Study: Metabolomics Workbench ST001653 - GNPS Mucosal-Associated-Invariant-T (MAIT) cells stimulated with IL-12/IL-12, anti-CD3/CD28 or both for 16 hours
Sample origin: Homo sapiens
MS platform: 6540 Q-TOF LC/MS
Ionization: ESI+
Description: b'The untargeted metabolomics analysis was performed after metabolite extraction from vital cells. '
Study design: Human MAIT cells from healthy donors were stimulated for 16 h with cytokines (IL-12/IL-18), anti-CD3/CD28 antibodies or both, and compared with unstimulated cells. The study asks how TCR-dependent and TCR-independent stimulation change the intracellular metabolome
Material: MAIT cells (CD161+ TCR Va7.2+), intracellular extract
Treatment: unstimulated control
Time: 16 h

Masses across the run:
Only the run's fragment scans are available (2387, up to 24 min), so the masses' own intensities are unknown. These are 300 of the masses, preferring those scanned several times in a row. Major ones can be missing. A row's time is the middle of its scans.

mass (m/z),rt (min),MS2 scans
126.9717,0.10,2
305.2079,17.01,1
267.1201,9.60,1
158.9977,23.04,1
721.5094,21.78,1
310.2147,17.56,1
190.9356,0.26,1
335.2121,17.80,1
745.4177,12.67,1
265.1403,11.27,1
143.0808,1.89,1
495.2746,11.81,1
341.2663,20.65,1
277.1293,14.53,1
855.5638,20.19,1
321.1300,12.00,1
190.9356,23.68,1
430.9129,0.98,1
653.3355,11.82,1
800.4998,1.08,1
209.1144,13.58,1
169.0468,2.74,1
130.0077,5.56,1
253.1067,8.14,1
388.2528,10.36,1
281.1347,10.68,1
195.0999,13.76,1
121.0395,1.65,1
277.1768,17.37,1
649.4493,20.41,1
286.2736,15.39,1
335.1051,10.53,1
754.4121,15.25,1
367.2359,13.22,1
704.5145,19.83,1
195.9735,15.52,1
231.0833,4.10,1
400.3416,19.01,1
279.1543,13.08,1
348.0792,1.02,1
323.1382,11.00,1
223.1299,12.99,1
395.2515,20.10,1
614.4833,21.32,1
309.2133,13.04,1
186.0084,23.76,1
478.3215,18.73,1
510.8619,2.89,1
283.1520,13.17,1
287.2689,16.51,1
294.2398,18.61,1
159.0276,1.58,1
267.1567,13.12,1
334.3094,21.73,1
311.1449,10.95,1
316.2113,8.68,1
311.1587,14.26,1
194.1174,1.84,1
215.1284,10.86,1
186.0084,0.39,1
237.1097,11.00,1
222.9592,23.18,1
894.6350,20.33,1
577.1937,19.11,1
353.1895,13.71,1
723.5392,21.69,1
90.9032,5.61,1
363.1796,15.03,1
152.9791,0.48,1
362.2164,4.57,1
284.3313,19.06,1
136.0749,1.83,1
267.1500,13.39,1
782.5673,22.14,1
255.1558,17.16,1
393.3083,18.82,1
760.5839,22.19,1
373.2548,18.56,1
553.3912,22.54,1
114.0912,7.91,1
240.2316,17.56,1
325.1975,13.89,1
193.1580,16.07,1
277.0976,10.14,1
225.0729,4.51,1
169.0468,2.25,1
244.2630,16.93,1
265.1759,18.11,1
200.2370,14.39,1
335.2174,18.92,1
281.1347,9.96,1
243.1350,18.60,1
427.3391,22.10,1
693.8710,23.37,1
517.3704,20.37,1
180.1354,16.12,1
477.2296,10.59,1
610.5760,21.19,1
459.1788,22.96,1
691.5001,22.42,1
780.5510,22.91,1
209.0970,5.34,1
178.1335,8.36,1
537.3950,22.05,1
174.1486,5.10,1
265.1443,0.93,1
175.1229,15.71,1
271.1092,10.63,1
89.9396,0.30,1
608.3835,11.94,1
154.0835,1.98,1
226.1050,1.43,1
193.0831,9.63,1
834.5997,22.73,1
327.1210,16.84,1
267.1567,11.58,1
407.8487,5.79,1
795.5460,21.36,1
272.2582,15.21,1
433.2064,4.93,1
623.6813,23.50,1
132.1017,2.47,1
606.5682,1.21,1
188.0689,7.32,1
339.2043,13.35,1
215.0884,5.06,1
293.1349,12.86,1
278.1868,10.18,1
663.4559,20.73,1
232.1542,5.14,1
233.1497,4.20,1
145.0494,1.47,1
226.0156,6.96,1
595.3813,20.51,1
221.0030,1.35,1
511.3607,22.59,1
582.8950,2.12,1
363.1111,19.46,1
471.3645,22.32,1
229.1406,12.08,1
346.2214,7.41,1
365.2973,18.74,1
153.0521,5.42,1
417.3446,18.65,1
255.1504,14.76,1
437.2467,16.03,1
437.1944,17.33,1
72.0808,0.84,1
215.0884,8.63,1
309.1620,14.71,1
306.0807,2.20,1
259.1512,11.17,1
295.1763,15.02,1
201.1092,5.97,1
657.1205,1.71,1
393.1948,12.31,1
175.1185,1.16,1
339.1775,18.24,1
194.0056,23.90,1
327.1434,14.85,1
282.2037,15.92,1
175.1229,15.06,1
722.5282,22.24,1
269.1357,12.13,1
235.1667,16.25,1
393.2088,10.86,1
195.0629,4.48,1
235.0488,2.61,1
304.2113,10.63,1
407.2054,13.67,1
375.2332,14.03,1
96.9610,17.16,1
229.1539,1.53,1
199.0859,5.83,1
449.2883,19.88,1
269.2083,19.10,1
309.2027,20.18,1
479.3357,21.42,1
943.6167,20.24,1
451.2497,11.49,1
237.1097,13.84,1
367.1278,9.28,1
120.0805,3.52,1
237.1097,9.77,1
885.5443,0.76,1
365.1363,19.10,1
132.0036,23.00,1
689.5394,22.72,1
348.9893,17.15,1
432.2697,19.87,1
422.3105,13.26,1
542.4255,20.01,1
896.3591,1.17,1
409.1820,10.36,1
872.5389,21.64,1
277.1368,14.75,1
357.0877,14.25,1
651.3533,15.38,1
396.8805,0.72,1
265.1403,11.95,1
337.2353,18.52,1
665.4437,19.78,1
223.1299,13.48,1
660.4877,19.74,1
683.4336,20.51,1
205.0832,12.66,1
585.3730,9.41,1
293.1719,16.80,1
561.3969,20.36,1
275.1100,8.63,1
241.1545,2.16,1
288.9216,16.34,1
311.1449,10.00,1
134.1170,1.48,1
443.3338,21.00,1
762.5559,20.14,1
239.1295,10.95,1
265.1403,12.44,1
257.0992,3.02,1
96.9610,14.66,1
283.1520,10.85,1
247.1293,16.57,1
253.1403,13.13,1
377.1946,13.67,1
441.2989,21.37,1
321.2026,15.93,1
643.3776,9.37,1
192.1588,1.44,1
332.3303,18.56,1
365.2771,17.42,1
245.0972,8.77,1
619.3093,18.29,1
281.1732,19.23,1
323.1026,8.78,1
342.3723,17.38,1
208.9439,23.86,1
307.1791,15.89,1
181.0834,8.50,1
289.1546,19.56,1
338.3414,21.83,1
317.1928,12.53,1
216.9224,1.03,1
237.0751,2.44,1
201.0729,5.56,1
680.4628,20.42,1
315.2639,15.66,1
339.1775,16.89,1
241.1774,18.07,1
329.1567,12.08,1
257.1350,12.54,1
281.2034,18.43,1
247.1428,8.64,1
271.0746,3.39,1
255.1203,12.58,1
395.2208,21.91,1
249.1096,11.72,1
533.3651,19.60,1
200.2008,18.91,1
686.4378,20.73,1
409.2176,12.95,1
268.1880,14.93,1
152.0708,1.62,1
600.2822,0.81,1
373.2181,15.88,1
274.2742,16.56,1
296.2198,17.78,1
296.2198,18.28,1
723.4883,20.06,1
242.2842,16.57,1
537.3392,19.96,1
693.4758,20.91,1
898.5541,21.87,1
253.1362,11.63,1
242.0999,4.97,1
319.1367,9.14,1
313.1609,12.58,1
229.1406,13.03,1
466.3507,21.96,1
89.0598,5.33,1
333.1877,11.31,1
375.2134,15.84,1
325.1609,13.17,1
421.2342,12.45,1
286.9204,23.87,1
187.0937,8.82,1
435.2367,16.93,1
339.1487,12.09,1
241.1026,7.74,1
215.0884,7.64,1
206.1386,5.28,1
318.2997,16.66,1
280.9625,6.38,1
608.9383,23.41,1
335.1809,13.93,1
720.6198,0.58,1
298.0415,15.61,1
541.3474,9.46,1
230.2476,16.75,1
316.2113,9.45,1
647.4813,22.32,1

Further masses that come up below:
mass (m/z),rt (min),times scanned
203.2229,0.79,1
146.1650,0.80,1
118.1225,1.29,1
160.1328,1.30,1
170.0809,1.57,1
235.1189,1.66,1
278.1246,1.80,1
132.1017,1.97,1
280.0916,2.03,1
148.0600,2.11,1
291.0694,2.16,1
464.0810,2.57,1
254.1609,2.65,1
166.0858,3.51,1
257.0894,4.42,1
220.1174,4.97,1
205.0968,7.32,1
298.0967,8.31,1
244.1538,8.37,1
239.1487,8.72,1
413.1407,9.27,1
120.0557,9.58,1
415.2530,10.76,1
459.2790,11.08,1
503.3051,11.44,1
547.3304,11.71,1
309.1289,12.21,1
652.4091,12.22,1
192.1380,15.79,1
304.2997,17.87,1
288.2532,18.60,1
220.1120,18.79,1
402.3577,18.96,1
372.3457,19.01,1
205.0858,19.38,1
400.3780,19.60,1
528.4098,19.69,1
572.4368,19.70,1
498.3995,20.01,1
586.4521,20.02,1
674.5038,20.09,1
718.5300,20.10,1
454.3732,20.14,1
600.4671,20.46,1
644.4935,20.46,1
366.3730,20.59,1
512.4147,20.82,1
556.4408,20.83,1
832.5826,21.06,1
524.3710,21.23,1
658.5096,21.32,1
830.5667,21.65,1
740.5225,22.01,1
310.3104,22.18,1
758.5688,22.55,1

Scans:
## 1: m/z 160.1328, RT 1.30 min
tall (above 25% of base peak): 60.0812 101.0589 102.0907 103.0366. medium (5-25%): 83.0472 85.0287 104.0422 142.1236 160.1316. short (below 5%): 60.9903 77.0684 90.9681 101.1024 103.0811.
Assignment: [M]+ of C8H18NO2; best candidate, uncertain: (2-hydroxy-4-oxopentyl)-trimethylazanium, CC(=O)CC(O)C[N+](C)(C)C. Class: Organonitrogen compounds.
Structure candidates, most likely first: (2-hydroxy-4-oxopentyl)-trimethylazanium, CC(=O)CC(O)C[N+](C)(C)C as [M]+ 55%; 4-aminovaleric acid betaine, CC(CCC(=O)[O-])[N+](C)(C)C as [M+H]+ 4%; something else 41%
Fragment ions: 60.0812 C3H10N+; 85.0287 C4H5O2+; 101.0589 C5H9O2+ (C3H9N lost); 102.0907 C5H12NO+ (C3H6O lost); 160.1316 C8H18NO2+ (precursor)

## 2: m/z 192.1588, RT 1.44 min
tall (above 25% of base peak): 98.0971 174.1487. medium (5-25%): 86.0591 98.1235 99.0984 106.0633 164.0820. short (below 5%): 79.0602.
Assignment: [M+H]+ of C9H21NO3; best candidate, uncertain: Triisopropanolamine, CC(O)CN(CC(C)O)CC(C)O.
Structure candidates for C9H21NO3 [M+H]+, most likely first: Triisopropanolamine, CC(O)CN(CC(C)O)CC(C)O 69%; something else 31%
Fragment ions: 86.0591 C4H8NO+; 98.0971 C6H12N+; 174.1487 C9H20NO2+ (H2O lost)

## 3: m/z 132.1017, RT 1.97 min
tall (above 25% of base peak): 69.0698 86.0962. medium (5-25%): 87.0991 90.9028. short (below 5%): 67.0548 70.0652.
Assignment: Likely Isoleucine, CCC(C)C(N)C(=O)O or a close isomer (C6H13NO2, [M+H]+). Class: Carboxylic acids and derivatives.
Fragment ions: 69.0698 C5H9+ (CH5NO2 lost); 86.0962 C5H12N+ (CH2O2 lost)

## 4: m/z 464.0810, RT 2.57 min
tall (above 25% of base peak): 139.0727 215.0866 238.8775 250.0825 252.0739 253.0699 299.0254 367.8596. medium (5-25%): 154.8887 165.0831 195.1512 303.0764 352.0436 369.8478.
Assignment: Likely N(6)-(1,2-dicarboxyethyl)-AMP, O=C(O)CC(Nc1ncnc2c1ncn2C1OC(COP(=O)(O)O)C(O)C1O)C(=O)O (C14H18N5O11P, [M+H]+).
Structure candidates for C14H18N5O11P [M+H]+, most likely first: N(6)-(1,2-dicarboxyethyl)-AMP, O=C(O)CC(Nc1ncnc2c1ncn2C1OC(COP(=O)(O)O)C(O)C1O)C(=O)O 77%; something else 23%

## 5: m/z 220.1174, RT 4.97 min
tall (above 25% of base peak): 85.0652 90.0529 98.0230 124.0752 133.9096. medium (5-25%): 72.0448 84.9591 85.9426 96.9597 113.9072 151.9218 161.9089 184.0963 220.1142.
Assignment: [M+H]+ of C9H17NO5; best candidate, uncertain: pantothenic acid, CC(C)(CO)C(O)C(=O)NCCC(=O)O.
Structure candidates for C9H17NO5 [M+H]+, most likely first: pantothenic acid, CC(C)(CO)C(O)C(=O)NCCC(=O)O 58%; 3-[(2,4-dihydroxy-4-methylpentanoyl)amino]propanoic acid, CC(C)(O)CC(O)C(=O)NCCC(=O)O 7%; 2-[(2,4-dihydroxy-3,3-dimethylbutanoyl)amino]propanoic acid, CC(NC(=O)C(O)C(C)(C)CO)C(=O)O 3%; something else 32%
Fragment ions: 72.0448 C3H6NO+; 85.0652 C5H9O+; 98.0230 C4H4NO2+; 124.0752 C7H10NO+; 184.0963 C9H14NO3+ (2 H2O lost)

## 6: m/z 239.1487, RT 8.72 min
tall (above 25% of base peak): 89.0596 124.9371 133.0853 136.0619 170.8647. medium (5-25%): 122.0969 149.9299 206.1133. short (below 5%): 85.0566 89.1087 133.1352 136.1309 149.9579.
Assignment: [M+H]+ of C10H22O6; best candidate, uncertain: pentaethylene glycol, OCCOCCOCCOCCOCCO.
Structure candidates for C10H22O6 [M+H]+, most likely first: pentaethylene glycol, OCCOCCOCCOCCOCCO 56%; something else 44%
Fragment ions: 89.0596 C4H9O2+; 133.0853 C6H13O3+

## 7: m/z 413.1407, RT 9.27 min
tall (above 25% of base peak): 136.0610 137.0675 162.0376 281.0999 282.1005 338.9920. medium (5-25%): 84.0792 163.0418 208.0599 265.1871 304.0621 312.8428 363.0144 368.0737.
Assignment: [M+H]+ of C15H20N6O8; best candidate, uncertain: N6-Threonylcarbamoyladenosine, CC(O)C(NC(=O)Nc1ncnc2c1ncn2C1OC(CO)C(O)C1O)C(=O)O. Class: Purine nucleosides.
Structure candidates for C15H20N6O8 [M+H]+, most likely first: N6-Threonylcarbamoyladenosine, CC(O)C(NC(=O)Nc1ncnc2c1ncn2C1OC(CO)C(O)C1O)C(=O)O 52%; CC(O)C(NC(=O)Nc1ncnc2c1ncn2C1(O)COC(CO)C1O)C(=O)O 4%; CC(O)C(NC(=O)Nc1ncnc2c1ncn2C1(CO)OCC(O)C1O)C(=O)O 3%; something else 41%
Fragment ions: 208.0599 C10H10NO4+; 281.0999 C10H13N6O4+

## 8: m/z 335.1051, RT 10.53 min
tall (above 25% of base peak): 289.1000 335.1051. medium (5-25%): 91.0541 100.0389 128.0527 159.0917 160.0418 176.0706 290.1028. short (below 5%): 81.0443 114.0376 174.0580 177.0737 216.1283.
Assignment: [M+H]+ of C16H18N2O4S. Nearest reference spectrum Penicillin G, CC1(C)SC2C(NC(=O)Cc3ccccc3)C(=O)N2C1C(=O)O; the fit is partial, so an isomer is as likely. Compound class: Organic acids and derivatives / Carboxylic acids and derivatives.
Fragment ions: 100.0389 C4H6NO2+; 128.0527 C6H10NS+; 159.0917 C10H11N2+; 160.0418 C6H10NO2S+; 174.0580 C7H12NO2S+; 176.0706 C10H10NO2+; 289.1000 C15H17N2O2S+ (CH2O2 lost); 335.1051 C16H19N2O4S+ (precursor)

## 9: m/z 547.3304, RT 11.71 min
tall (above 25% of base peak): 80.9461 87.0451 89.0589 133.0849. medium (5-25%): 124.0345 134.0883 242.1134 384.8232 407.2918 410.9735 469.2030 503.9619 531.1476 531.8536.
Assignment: Likely dodecaethylene glycol, OCCOCCOCCOCCOCCOCCOCCOCCOCCOCCOCCOCCO (C24H50O13, [M+H]+). Class: Organooxygen compounds.
Structure candidates for C24H50O13 [M+H]+, most likely first: dodecaethylene glycol, OCCOCCOCCOCCOCCOCCOCCOCCOCCOCCOCCOCCO 83%; something else 17%
Fragment ions: 89.0589 C4H9O2+; 133.0849 C6H13O3+; 242.1134 C12H18O5+•

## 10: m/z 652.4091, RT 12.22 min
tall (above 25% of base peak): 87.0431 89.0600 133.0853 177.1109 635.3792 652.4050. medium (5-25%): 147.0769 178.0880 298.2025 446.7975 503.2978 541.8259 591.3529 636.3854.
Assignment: Likely HO-PEG14-OH, OCCOCCOCCOCCOCCOCCOCCOCCOCCOCCOCCOCCOCCOCCO (C28H58O15, [M+NH4]+). Class: Organooxygen compounds.
Structure candidates for C28H58O15 [M+NH4]+, most likely first: HO-PEG14-OH, OCCOCCOCCOCCOCCOCCOCCOCCOCCOCCOCCOCCOCCOCCO 83%; something else 17%
Fragment ions: 87.0431 C4H7O2+; 89.0600 C4H9O2+; 133.0853 C6H13O3+; 177.1109 C8H17O4+; 298.2025 C16H28NO4+; 652.4050 C28H62NO15+ (precursor)

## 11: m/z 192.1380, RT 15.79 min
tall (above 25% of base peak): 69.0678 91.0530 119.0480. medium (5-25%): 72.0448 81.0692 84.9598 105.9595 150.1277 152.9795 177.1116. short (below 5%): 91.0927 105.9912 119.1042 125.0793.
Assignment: [M+H]+ of C12H17NO; a weak lead is DEET, CCN(CC)C(=O)c1cccc(C)c1 or something close to it. Class: Benzene and substituted derivatives.
Structure candidates for C12H17NO [M+H]+, most likely first: DEET, CCN(CC)C(=O)c1cccc(C)c1 43%; something else 57%
Fragment ions: 72.0448 C3H6NO+; 81.0692 C6H9+; 119.0480 C8H7O+ (C4H11N lost); 150.1277 C10H16N+ (C2H2O lost)

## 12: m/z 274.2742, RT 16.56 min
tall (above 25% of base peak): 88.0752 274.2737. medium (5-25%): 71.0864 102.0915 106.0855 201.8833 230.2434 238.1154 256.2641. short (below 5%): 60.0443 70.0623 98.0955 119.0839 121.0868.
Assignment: [M+H]+ of C16H35NO2; a weak lead is Lauryldiethanolamine, CCCCCCCCCCCCN(CCO)CCO or something close to it.
Fragment ions: 60.0443 C2H6NO+; 71.0864 C5H11+; 88.0752 C4H10NO+; 98.0955 C6H12N+; 102.0915 C5H12NO+; 106.0855 C4H12NO2+; 256.2641 C16H34NO+ (H2O lost); 274.2737 C16H36NO2+ (precursor)

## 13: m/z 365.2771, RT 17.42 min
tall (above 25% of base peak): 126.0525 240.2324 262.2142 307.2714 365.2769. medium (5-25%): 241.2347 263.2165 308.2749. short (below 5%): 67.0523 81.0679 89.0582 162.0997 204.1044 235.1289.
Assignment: [M+Na]+ of C19H38N2O3: Lauramidopropyl betaine, CCCCCCCCCCCC(=O)NCCC[N+](C)(C)CC(=O)[O-], or an isomer much like it. Class: Carboxylic acids and derivatives.
Fragment ions: 126.0525 C4H9NNaO2+; 240.2324 C15H30NO+; 262.2142 C15H29NNaO+; 307.2714 C17H36N2NaO+ (C2H2O2 lost); 365.2769 C19H38N2NaO3+ (precursor)

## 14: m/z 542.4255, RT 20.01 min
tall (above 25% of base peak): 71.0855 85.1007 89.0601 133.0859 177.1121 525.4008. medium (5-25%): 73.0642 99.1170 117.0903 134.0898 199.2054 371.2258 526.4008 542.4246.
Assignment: [M+NH4]+ of C27H56O9; a weak lead is CCCCCCCCCCCOCCOCCOCCOCCOCCOCCOCCOCCO or something close to it. Class: Organooxygen compounds.
Fragment ions: 71.0855 C5H11+; 73.0642 C4H9O+; 85.1007 C6H13+; 89.0601 C4H9O2+; 99.1170 C7H15+; 117.0903 C6H13O2+; 133.0859 C6H13O3+; 177.1121 C8H17O4+; 199.2054 C13H27O+; 371.2258 C16H35O9+; 525.4008 C27H57O9+ (NH3 lost); 542.4246 C27H60NO9+ (precursor)

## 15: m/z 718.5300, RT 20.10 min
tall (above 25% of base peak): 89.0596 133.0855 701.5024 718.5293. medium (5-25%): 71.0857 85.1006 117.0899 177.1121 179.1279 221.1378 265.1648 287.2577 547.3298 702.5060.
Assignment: [M+NH4]+ of C35H72O13; a weak lead is CCCCCCCCCCCOCCOCCOCCOCCOCCOCCOCCOCCOCCOCCOCCOCCO or something close to it. Class: Organooxygen compounds.
Structure candidates for C35H72O13 [M+NH4]+, most likely first: CCCCCCCCCCCOCCOCCOCCOCCOCCOCCOCCOCCOCCOCCOCCOCCO 43%; something else 57%
Fragment ions: 71.0857 C5H11+; 85.1006 C6H13+; 89.0596 C4H9O2+; 117.0899 C6H13O2+; 133.0855 C6H13O3+; 177.1121 C8H17O4+; 179.1279 C8H19O4+; 221.1378 C10H21O5+; 265.1648 C12H25O6+; 287.2577 C17H35O3+; 547.3298 C24H51O13+; 701.5024 C35H73O13+ (NH3 lost); 718.5293 C35H76NO13+ (precursor)

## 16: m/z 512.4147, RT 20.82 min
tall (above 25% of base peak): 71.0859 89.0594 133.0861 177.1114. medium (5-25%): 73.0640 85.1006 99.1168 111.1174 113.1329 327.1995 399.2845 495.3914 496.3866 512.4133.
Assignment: [M+NH4]+ of C26H54O8; a weak lead is Dodecylheptaglycol, CCCCCCCCCCCCOCCOCCOCCOCCOCCOCCOCCO or something close to it. Class: Organooxygen compounds.
Fragment ions: 71.0859 C5H11+; 73.0640 C4H9O+; 85.1006 C6H13+; 89.0594 C4H9O2+; 99.1168 C7H15+; 111.1174 C8H15+; 113.1329 C8H17+; 133.0861 C6H13O3+; 177.1114 C8H17O4+; 327.1995 C14H31O8+; 495.3914 C26H55O8+ (NH3 lost); 496.3866 C25H54NO8+ (CH4 lost); 512.4133 C26H58NO8+ (precursor)

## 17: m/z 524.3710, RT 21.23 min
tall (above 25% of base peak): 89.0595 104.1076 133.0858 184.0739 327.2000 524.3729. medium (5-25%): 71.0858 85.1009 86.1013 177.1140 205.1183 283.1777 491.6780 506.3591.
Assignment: lysophosphatidylcholine; LPC 18:0; C26H54NO7P; [M+H]+. Branching and the place of the chain on the backbone are not determined.
Fragment ions: 71.0858 C5H11+; 85.1009 C6H13+; 104.1076 C5H14NO+; 184.0739 C5H15NO4P+; 283.1777 C15H25NO4+•; 506.3591 C26H53NO6P+ (H2O lost); 524.3729 C26H55NO7P+ (precursor)

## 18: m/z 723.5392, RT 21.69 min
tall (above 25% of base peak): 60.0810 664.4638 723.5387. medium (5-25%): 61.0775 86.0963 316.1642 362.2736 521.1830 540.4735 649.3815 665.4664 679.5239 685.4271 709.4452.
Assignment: Tentatively the lipid SM 34:2;O2 (C39H77N2O6P, [M+Na]+).
Fragment ions: 60.0810 C3H10N+; 86.0963 C5H12N+; 316.1642 C13H28NNaO4P+; 540.4735 C34H63NNaO2+; 664.4638 C36H68NNaO6P+ (C3H9N lost); 723.5387 C39H77N2NaO6P+ (precursor)

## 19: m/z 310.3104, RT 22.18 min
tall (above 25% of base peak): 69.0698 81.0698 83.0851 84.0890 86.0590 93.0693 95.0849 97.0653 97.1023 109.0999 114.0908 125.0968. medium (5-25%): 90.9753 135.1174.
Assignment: Tentatively the lipid FA 20:1 amide (C20H39NO, [M+H]+).
Fragment ions: 69.0698 C5H9+; 81.0698 C6H9+; 83.0851 C6H11+; 86.0590 C4H8NO+; 93.0693 C7H9+; 95.0849 C7H11+; 97.0653 C6H9O+; 114.0908 C6H12NO+; 125.0968 C8H13O+; 135.1174 C10H15+

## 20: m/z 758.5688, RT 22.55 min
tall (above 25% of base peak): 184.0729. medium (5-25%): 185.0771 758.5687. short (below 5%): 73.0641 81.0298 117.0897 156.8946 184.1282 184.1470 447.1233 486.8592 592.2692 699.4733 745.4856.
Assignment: PC 34:2, C42H80NO8P, [M+H]+; phosphatidylcholine by its class-specific fragments. Only the total of carbons and double bonds is known.
Fragment ions: 184.0729 C5H15NO4P+; 758.5687 C42H81NO8P+ (precursor)

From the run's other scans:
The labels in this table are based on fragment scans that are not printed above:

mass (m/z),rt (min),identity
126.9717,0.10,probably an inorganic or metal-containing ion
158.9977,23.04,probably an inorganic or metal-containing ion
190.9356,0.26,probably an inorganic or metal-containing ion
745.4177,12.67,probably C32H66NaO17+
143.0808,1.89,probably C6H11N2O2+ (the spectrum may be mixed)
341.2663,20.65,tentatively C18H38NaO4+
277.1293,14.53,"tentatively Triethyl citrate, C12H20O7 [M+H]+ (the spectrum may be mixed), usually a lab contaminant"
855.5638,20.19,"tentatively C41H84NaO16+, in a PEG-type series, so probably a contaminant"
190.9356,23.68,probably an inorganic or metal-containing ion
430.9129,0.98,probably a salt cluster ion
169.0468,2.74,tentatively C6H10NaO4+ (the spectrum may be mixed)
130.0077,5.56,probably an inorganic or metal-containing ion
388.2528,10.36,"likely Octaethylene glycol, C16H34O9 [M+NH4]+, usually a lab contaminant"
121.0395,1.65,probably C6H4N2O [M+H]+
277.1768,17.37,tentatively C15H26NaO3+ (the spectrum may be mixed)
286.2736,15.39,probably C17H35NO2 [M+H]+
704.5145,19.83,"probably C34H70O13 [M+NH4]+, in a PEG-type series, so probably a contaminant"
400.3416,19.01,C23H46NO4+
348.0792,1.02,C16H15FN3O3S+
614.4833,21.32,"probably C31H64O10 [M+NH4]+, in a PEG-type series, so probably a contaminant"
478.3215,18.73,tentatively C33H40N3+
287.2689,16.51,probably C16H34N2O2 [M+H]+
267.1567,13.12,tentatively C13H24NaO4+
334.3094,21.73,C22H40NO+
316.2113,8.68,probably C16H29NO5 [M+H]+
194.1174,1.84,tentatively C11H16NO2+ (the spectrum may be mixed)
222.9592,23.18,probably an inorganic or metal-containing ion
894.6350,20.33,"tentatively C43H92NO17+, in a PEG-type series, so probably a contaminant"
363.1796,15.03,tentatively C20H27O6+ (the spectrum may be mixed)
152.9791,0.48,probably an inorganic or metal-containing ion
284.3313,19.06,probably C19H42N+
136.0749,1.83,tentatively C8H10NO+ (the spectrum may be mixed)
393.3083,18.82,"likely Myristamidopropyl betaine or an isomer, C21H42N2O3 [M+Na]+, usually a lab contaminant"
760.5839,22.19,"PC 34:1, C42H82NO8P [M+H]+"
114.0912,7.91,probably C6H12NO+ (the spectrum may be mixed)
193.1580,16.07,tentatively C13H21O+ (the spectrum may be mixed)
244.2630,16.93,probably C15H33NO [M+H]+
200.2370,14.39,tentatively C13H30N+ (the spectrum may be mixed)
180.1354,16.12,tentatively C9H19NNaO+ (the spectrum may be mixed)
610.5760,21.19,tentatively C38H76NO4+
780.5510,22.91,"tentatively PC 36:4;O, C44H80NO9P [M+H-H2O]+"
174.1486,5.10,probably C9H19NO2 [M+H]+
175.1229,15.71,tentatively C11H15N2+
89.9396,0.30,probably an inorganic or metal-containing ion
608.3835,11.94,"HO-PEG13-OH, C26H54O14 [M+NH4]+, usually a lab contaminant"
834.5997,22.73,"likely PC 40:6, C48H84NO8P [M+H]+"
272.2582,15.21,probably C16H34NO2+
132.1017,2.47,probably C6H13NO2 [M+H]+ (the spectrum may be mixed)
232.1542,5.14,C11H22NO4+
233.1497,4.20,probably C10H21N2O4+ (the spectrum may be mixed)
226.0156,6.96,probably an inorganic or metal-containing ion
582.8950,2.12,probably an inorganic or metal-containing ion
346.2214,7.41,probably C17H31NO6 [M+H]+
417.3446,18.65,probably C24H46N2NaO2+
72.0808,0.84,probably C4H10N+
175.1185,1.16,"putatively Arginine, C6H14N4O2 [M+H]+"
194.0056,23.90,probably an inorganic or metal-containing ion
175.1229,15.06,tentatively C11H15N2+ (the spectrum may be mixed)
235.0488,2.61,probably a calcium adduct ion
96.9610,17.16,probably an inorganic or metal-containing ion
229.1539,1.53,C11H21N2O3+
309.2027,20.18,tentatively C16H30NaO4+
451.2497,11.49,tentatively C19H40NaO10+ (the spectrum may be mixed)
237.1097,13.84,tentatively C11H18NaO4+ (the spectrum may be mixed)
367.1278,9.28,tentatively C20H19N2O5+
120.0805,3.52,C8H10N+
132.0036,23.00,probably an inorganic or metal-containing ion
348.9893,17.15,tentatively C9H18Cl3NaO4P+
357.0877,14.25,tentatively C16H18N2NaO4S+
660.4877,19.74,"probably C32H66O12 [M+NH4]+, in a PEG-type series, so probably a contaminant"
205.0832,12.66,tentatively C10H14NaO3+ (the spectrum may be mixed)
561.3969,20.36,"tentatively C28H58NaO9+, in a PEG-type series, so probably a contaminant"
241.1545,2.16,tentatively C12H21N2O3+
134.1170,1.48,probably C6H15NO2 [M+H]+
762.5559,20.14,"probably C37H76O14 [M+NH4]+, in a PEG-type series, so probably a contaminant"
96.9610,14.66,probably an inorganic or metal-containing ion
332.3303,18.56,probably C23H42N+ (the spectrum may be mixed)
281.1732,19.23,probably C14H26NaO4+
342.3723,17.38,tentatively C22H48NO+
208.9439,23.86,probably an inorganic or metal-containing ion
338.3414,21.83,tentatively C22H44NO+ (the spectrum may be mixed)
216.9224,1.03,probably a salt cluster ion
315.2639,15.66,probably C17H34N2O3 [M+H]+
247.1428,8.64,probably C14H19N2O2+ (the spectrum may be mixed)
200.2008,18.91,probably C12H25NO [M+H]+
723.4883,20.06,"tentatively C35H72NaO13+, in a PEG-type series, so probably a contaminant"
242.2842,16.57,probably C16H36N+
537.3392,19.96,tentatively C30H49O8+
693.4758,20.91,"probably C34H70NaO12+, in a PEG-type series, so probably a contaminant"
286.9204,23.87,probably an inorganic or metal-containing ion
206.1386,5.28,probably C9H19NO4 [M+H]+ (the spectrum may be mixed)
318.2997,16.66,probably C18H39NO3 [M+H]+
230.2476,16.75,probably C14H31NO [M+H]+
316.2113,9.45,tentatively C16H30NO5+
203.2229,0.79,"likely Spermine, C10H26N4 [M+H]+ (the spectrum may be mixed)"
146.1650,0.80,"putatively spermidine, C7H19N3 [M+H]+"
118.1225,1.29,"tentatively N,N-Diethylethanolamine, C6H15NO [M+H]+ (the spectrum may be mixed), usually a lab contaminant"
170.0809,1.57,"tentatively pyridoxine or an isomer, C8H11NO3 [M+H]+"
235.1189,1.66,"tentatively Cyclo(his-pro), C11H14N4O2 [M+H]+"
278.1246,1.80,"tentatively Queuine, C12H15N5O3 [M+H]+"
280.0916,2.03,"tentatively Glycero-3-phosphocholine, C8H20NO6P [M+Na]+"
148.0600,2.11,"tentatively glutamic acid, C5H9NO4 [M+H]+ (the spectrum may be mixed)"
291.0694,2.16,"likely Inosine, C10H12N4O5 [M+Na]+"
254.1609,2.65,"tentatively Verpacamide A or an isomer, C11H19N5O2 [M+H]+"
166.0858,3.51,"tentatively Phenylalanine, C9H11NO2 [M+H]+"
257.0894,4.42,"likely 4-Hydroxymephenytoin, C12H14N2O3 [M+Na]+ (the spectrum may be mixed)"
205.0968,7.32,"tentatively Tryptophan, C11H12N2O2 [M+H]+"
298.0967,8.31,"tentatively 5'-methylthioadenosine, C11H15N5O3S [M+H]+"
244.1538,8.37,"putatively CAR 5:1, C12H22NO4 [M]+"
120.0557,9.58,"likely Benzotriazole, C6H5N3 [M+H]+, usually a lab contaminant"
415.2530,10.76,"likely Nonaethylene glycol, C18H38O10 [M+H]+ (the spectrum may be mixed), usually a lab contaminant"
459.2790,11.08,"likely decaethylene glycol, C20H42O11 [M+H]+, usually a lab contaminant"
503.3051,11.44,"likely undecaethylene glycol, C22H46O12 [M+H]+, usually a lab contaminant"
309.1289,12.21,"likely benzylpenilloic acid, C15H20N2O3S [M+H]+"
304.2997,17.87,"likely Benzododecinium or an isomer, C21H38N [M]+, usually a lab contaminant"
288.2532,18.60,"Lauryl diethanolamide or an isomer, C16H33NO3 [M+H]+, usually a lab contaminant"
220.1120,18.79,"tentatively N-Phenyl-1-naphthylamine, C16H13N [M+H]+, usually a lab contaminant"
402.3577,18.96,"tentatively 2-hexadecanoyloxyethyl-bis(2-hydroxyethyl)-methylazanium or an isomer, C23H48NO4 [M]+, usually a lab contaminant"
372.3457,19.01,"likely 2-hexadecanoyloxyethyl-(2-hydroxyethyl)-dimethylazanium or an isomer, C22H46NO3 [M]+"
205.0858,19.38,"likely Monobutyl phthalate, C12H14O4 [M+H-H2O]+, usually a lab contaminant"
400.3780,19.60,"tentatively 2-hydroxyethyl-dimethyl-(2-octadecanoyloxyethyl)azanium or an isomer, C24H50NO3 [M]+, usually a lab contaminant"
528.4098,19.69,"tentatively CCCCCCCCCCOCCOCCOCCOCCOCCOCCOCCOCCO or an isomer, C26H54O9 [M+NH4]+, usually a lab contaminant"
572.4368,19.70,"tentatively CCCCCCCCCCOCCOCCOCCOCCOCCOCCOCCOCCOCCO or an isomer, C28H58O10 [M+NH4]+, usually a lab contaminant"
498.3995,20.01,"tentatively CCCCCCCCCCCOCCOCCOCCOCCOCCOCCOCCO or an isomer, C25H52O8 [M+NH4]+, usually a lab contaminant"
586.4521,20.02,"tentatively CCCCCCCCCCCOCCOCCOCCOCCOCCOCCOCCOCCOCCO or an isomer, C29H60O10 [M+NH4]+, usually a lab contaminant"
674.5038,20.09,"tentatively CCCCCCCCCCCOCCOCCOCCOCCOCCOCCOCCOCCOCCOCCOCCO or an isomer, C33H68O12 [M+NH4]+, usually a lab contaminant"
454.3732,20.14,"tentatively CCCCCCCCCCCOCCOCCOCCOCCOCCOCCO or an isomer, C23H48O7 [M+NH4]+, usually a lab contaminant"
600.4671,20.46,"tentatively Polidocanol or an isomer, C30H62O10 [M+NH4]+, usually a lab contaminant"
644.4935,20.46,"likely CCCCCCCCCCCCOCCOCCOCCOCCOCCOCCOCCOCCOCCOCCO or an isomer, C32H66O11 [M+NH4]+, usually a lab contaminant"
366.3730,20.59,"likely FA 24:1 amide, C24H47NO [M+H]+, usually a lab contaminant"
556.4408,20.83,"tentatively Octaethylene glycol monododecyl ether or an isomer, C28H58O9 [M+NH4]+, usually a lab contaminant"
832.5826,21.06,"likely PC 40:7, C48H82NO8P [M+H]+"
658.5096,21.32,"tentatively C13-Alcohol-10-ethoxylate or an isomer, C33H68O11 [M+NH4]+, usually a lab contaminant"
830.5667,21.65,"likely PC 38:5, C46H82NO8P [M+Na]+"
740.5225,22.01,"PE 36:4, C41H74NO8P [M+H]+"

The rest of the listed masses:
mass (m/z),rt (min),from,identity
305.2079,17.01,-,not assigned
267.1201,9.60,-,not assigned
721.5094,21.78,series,"likely an ethoxylated polymer, in a series with steps of C2H4O"
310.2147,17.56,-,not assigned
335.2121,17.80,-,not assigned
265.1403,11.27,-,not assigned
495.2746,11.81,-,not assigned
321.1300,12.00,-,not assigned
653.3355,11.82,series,"likely an ethoxylated polymer, in a series with steps of C2H4O"
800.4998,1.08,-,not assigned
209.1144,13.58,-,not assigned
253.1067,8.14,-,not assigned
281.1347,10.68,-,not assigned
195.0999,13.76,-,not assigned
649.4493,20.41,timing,"probably [M+Na]+ of the molecule that gives 644.4935 (likely CCCCCCCCCCCCOCCOCCOCCOCCOCCOCCOCCOCCOCCOCCO or an isomer), usually a lab contaminant"
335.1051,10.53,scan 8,"tentatively Penicillin G or an isomer, C16H18N2O4S [M+H]+"
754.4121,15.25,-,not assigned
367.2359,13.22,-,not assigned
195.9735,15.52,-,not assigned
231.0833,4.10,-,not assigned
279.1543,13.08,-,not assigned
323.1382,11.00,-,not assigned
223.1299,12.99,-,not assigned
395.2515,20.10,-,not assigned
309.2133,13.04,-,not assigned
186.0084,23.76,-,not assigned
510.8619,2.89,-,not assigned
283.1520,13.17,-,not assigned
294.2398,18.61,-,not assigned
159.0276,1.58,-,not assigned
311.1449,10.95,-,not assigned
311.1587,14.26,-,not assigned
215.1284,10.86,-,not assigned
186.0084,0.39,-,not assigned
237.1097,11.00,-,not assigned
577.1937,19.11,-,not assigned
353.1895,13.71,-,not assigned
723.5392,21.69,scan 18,"tentatively SM 34:2;O2, C39H77N2O6P [M+Na]+"
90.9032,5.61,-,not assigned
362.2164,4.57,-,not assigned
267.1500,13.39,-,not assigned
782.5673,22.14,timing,probably [M+Na]+ of the molecule that gives 760.5839 (PC 34:1)
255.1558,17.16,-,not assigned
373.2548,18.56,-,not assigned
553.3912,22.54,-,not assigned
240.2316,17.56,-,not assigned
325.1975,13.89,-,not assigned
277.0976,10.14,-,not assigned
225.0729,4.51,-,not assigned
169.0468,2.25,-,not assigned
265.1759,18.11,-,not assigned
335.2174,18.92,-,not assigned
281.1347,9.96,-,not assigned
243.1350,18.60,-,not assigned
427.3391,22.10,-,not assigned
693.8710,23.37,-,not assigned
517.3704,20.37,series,"likely an ethoxylated polymer, in a series with steps of C2H4O"
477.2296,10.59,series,"likely an ethoxylated polymer, in a series with steps of C2H4O"
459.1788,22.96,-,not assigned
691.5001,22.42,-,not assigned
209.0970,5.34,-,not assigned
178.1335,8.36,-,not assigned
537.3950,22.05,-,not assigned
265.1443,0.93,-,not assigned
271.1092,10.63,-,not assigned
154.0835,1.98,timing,probably [M+Na]+ of the molecule that gives 132.1017 (likely Isoleucine or an isomer)
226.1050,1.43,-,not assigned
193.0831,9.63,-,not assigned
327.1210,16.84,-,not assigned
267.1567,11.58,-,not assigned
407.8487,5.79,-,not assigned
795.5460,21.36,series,"likely an ethoxylated polymer, in a series with steps of C2H4O"
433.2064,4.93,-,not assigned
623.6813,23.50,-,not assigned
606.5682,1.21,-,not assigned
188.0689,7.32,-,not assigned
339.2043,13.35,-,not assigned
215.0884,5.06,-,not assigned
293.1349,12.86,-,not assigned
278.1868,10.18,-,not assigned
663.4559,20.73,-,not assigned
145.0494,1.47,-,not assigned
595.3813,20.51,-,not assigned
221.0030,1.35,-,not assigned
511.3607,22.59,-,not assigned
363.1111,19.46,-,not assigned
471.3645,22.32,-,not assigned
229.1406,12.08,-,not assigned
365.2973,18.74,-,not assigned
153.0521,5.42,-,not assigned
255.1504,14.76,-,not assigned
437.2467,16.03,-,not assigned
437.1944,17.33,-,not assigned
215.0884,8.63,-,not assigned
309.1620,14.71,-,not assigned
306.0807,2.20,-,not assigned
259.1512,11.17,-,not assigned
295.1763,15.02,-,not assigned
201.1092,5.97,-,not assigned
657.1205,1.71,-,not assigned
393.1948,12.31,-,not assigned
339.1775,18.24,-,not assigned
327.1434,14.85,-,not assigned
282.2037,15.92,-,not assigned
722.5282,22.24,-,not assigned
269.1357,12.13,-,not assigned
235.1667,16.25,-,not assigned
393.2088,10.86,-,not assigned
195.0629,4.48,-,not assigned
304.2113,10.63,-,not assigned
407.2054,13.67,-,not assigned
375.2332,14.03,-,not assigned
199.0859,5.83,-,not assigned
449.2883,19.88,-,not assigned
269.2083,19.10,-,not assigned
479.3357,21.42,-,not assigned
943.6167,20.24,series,"likely an ethoxylated polymer, in a series with steps of C2H4O"
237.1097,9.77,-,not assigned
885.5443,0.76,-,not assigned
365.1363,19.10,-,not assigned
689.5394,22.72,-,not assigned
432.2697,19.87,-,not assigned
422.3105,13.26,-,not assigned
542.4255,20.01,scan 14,"tentatively CCCCCCCCCCCOCCOCCOCCOCCOCCOCCOCCOCCO or an isomer, C27H56O9 [M+NH4]+, usually a lab contaminant"
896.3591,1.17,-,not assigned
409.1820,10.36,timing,"probably [M+K]+ of the molecule that gives 388.2528 (likely Octaethylene glycol), usually a lab contaminant"
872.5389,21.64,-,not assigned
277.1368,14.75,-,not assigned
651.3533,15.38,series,"likely an ethoxylated polymer, in a series with steps of C2H4O"
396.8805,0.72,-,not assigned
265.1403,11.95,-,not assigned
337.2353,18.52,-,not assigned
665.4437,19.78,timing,"probably [M+Na]+ of the molecule that gives 660.4877 (C32H66O12), in a PEG-type series, so probably a contaminant"
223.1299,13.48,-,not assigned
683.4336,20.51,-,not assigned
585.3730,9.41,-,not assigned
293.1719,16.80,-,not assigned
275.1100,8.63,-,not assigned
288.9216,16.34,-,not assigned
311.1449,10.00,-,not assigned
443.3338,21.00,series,"likely an ethoxylated polymer, in a series with steps of C2H4O"
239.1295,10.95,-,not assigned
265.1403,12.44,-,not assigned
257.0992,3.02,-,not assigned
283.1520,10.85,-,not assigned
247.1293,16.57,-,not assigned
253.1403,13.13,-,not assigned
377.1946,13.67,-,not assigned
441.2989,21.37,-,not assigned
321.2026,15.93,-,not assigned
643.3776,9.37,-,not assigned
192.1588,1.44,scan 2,"tentatively Triisopropanolamine, C9H21NO3 [M+H]+, usually a lab contaminant"
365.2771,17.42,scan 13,"Lauramidopropyl betaine or an isomer, C19H38N2O3 [M+Na]+, usually a lab contaminant"
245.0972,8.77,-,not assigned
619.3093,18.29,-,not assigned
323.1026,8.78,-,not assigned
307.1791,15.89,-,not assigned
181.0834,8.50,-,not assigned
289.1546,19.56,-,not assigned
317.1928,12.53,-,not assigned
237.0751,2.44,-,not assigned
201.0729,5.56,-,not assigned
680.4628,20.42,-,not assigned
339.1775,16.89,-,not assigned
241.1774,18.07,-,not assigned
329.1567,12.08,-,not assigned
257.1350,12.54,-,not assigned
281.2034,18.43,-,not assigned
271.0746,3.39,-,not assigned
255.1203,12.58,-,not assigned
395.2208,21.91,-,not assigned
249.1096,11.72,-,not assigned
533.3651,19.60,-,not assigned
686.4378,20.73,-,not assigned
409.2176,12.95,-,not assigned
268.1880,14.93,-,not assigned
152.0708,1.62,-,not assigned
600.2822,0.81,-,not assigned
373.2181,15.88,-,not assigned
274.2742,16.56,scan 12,"tentatively Lauryldiethanolamine or an isomer, C16H35NO2 [M+H]+, usually a lab contaminant"
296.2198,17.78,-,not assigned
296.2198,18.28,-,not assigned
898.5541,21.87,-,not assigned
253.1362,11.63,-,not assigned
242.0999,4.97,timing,probably [M+Na]+ of the molecule that gives 220.1174 (tentatively pantothenic acid)
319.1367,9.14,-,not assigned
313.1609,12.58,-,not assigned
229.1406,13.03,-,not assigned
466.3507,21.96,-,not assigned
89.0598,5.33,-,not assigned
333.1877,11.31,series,"likely an ethoxylated polymer, in a series with steps of C2H4O"
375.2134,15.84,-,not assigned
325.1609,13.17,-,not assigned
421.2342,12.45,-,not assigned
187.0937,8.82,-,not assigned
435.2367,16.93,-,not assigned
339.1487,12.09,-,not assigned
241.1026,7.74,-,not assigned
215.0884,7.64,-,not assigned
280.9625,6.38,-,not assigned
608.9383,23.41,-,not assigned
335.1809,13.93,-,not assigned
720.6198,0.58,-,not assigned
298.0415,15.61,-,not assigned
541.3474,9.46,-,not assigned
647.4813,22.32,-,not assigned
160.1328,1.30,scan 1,"tentatively (2-hydroxy-4-oxopentyl)-trimethylazanium, C8H18NO2 [M]+"
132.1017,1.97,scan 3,"likely Isoleucine or an isomer, C6H13NO2 [M+H]+"
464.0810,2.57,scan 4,"likely N(6)-(1,2-dicarboxyethyl)-AMP, C14H18N5O11P [M+H]+"
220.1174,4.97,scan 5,"tentatively pantothenic acid, C9H17NO5 [M+H]+"
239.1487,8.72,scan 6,"tentatively pentaethylene glycol, C10H22O6 [M+H]+, usually a lab contaminant"
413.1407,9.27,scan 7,"tentatively N6-Threonylcarbamoyladenosine, C15H20N6O8 [M+H]+"
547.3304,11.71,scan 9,"likely dodecaethylene glycol, C24H50O13 [M+H]+, usually a lab contaminant"
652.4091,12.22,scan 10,"likely HO-PEG14-OH, C28H58O15 [M+NH4]+, usually a lab contaminant"
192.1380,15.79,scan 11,"tentatively DEET or an isomer, C12H17NO [M+H]+"
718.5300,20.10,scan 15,"tentatively CCCCCCCCCCCOCCOCCOCCOCCOCCOCCOCCOCCOCCOCCOCCOCCO or an isomer, C35H72O13 [M+NH4]+, usually a lab contaminant"
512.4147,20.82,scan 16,"tentatively Dodecylheptaglycol or an isomer, C26H54O8 [M+NH4]+, usually a lab contaminant"
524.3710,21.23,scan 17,"LPC 18:0, C26H54NO7P [M+H]+"
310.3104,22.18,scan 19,"tentatively FA 20:1 amide, C20H39NO [M+H]+"
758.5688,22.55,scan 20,"PC 34:2, C42H80NO8P [M+H]+"

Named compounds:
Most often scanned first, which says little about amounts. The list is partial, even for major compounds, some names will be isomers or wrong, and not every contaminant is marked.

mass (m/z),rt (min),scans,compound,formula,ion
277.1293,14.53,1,"tentatively Triethyl citrate (the spectrum may be mixed), usually a lab contaminant",C12H20O7,[M+H]+
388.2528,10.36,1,"likely Octaethylene glycol, usually a lab contaminant",C16H34O9,[M+NH4]+
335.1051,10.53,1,tentatively Penicillin G or an isomer,C16H18N2O4S,[M+H]+
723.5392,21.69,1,tentatively SM 34:2;O2,C39H77N2O6P,[M+Na]+
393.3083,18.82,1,"likely Myristamidopropyl betaine or an isomer, usually a lab contaminant",C21H42N2O3,[M+Na]+
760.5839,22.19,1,PC 34:1,C42H82NO8P,[M+H]+
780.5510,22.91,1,tentatively PC 36:4;O,C44H80NO9P,[M+H-H2O]+
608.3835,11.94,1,"HO-PEG13-OH, usually a lab contaminant",C26H54O14,[M+NH4]+
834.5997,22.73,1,likely PC 40:6,C48H84NO8P,[M+H]+
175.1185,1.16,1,putatively Arginine,C6H14N4O2,[M+H]+
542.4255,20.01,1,"tentatively CCCCCCCCCCCOCCOCCOCCOCCOCCOCCOCCOCCO or an isomer, usually a lab contaminant",C27H56O9,[M+NH4]+
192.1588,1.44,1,"tentatively Triisopropanolamine, usually a lab contaminant",C9H21NO3,[M+H]+
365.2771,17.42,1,"Lauramidopropyl betaine or an isomer, usually a lab contaminant",C19H38N2O3,[M+Na]+
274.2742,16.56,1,"tentatively Lauryldiethanolamine or an isomer, usually a lab contaminant",C16H35NO2,[M+H]+
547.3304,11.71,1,"likely dodecaethylene glycol, usually a lab contaminant",C24H50O13,[M+H]+
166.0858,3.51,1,tentatively Phenylalanine,C9H11NO2,[M+H]+
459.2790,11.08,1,"likely decaethylene glycol, usually a lab contaminant",C20H42O11,[M+H]+
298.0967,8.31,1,tentatively 5'-methylthioadenosine,C11H15N5O3S,[M+H]+
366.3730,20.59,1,"likely FA 24:1 amide, usually a lab contaminant",C24H47NO,[M+H]+
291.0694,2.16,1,likely Inosine,C10H12N4O5,[M+Na]+
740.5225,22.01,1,PE 36:4,C41H74NO8P,[M+H]+
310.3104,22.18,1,tentatively FA 20:1 amide,C20H39NO,[M+H]+
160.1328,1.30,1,tentatively (2-hydroxy-4-oxopentyl)-trimethylazanium,C8H18NO2,[M]+
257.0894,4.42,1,likely 4-Hydroxymephenytoin (the spectrum may be mixed),C12H14N2O3,[M+Na]+
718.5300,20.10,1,"tentatively CCCCCCCCCCCOCCOCCOCCOCCOCCOCCOCCOCCOCCOCCOCCOCCO or an isomer, usually a lab contaminant",C35H72O13,[M+NH4]+
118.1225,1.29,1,"tentatively N,N-Diethylethanolamine (the spectrum may be mixed), usually a lab contaminant",C6H15NO,[M+H]+
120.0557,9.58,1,"likely Benzotriazole, usually a lab contaminant",C6H5N3,[M+H]+
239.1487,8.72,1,"tentatively pentaethylene glycol, usually a lab contaminant",C10H22O6,[M+H]+
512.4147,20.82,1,"tentatively Dodecylheptaglycol or an isomer, usually a lab contaminant",C26H54O8,[M+NH4]+
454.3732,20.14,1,"tentatively CCCCCCCCCCCOCCOCCOCCOCCOCCOCCO or an isomer, usually a lab contaminant",C23H48O7,[M+NH4]+
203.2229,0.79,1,likely Spermine (the spectrum may be mixed),C10H26N4,[M+H]+
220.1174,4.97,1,tentatively pantothenic acid,C9H17NO5,[M+H]+
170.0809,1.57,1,tentatively pyridoxine or an isomer,C8H11NO3,[M+H]+
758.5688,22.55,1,PC 34:2,C42H80NO8P,[M+H]+
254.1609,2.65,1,tentatively Verpacamide A or an isomer,C11H19N5O2,[M+H]+
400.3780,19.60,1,"tentatively 2-hydroxyethyl-dimethyl-(2-octadecanoyloxyethyl)azanium or an isomer, usually a lab contaminant",C24H50NO3,[M]+
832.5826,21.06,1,likely PC 40:7,C48H82NO8P,[M+H]+
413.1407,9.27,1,tentatively N6-Threonylcarbamoyladenosine,C15H20N6O8,[M+H]+
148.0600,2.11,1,tentatively glutamic acid (the spectrum may be mixed),C5H9NO4,[M+H]+
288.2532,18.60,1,"Lauryl diethanolamide or an isomer, usually a lab contaminant",C16H33NO3,[M+H]+
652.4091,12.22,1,"likely HO-PEG14-OH, usually a lab contaminant",C28H58O15,[M+NH4]+
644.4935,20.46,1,"likely CCCCCCCCCCCCOCCOCCOCCOCCOCCOCCOCCOCCOCCOCCO or an isomer, usually a lab contaminant",C32H66O11,[M+NH4]+
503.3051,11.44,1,"likely undecaethylene glycol, usually a lab contaminant",C22H46O12,[M+H]+
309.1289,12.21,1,likely benzylpenilloic acid,C15H20N2O3S,[M+H]+
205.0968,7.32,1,tentatively Tryptophan,C11H12N2O2,[M+H]+
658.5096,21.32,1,"tentatively C13-Alcohol-10-ethoxylate or an isomer, usually a lab contaminant",C33H68O11,[M+NH4]+
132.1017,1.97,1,likely Isoleucine or an isomer,C6H13NO2,[M+H]+
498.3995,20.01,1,"tentatively CCCCCCCCCCCOCCOCCOCCOCCOCCOCCOCCO or an isomer, usually a lab contaminant",C25H52O8,[M+NH4]+
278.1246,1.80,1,tentatively Queuine,C12H15N5O3,[M+H]+
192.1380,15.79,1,tentatively DEET or an isomer,C12H17NO,[M+H]+
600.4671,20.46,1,"tentatively Polidocanol or an isomer, usually a lab contaminant",C30H62O10,[M+NH4]+
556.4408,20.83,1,"tentatively Octaethylene glycol monododecyl ether or an isomer, usually a lab contaminant",C28H58O9,[M+NH4]+
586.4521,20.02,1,"tentatively CCCCCCCCCCCOCCOCCOCCOCCOCCOCCOCCOCCOCCO or an isomer, usually a lab contaminant",C29H60O10,[M+NH4]+
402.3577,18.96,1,"tentatively 2-hexadecanoyloxyethyl-bis(2-hydroxyethyl)-methylazanium or an isomer, usually a lab contaminant",C23H48NO4,[M]+
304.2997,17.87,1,"likely Benzododecinium or an isomer, usually a lab contaminant",C21H38N,[M]+
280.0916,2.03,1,tentatively Glycero-3-phosphocholine,C8H20NO6P,[M+Na]+
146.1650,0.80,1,putatively spermidine,C7H19N3,[M+H]+
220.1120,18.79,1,"tentatively N-Phenyl-1-naphthylamine, usually a lab contaminant",C16H13N,[M+H]+
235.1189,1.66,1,tentatively Cyclo(his-pro),C11H14N4O2,[M+H]+
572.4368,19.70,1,"tentatively CCCCCCCCCCOCCOCCOCCOCCOCCOCCOCCOCCOCCO or an isomer, usually a lab contaminant",C28H58O10,[M+NH4]+
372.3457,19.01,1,likely 2-hexadecanoyloxyethyl-(2-hydroxyethyl)-dimethylazanium or an isomer,C22H46NO3,[M]+
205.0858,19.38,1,"likely Monobutyl phthalate, usually a lab contaminant",C12H14O4,[M+H-H2O]+
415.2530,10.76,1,"likely Nonaethylene glycol (the spectrum may be mixed), usually a lab contaminant",C18H38O10,[M+H]+
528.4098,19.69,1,"tentatively CCCCCCCCCCOCCOCCOCCOCCOCCOCCOCCOCCO or an isomer, usually a lab contaminant",C26H54O9,[M+NH4]+
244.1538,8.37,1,putatively CAR 5:1,C12H22NO4,[M]+
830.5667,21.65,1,likely PC 38:5,C46H82NO8P,[M+Na]+
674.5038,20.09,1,"tentatively CCCCCCCCCCCOCCOCCOCCOCCOCCOCCOCCOCCOCCOCCOCCO or an isomer, usually a lab contaminant",C33H68O12,[M+NH4]+
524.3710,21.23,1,LPC 18:0,C26H54NO7P,[M+H]+
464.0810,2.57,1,"likely N(6)-(1,2-dicarboxyethyl)-AMP",C14H18N5O11P,[M+H]+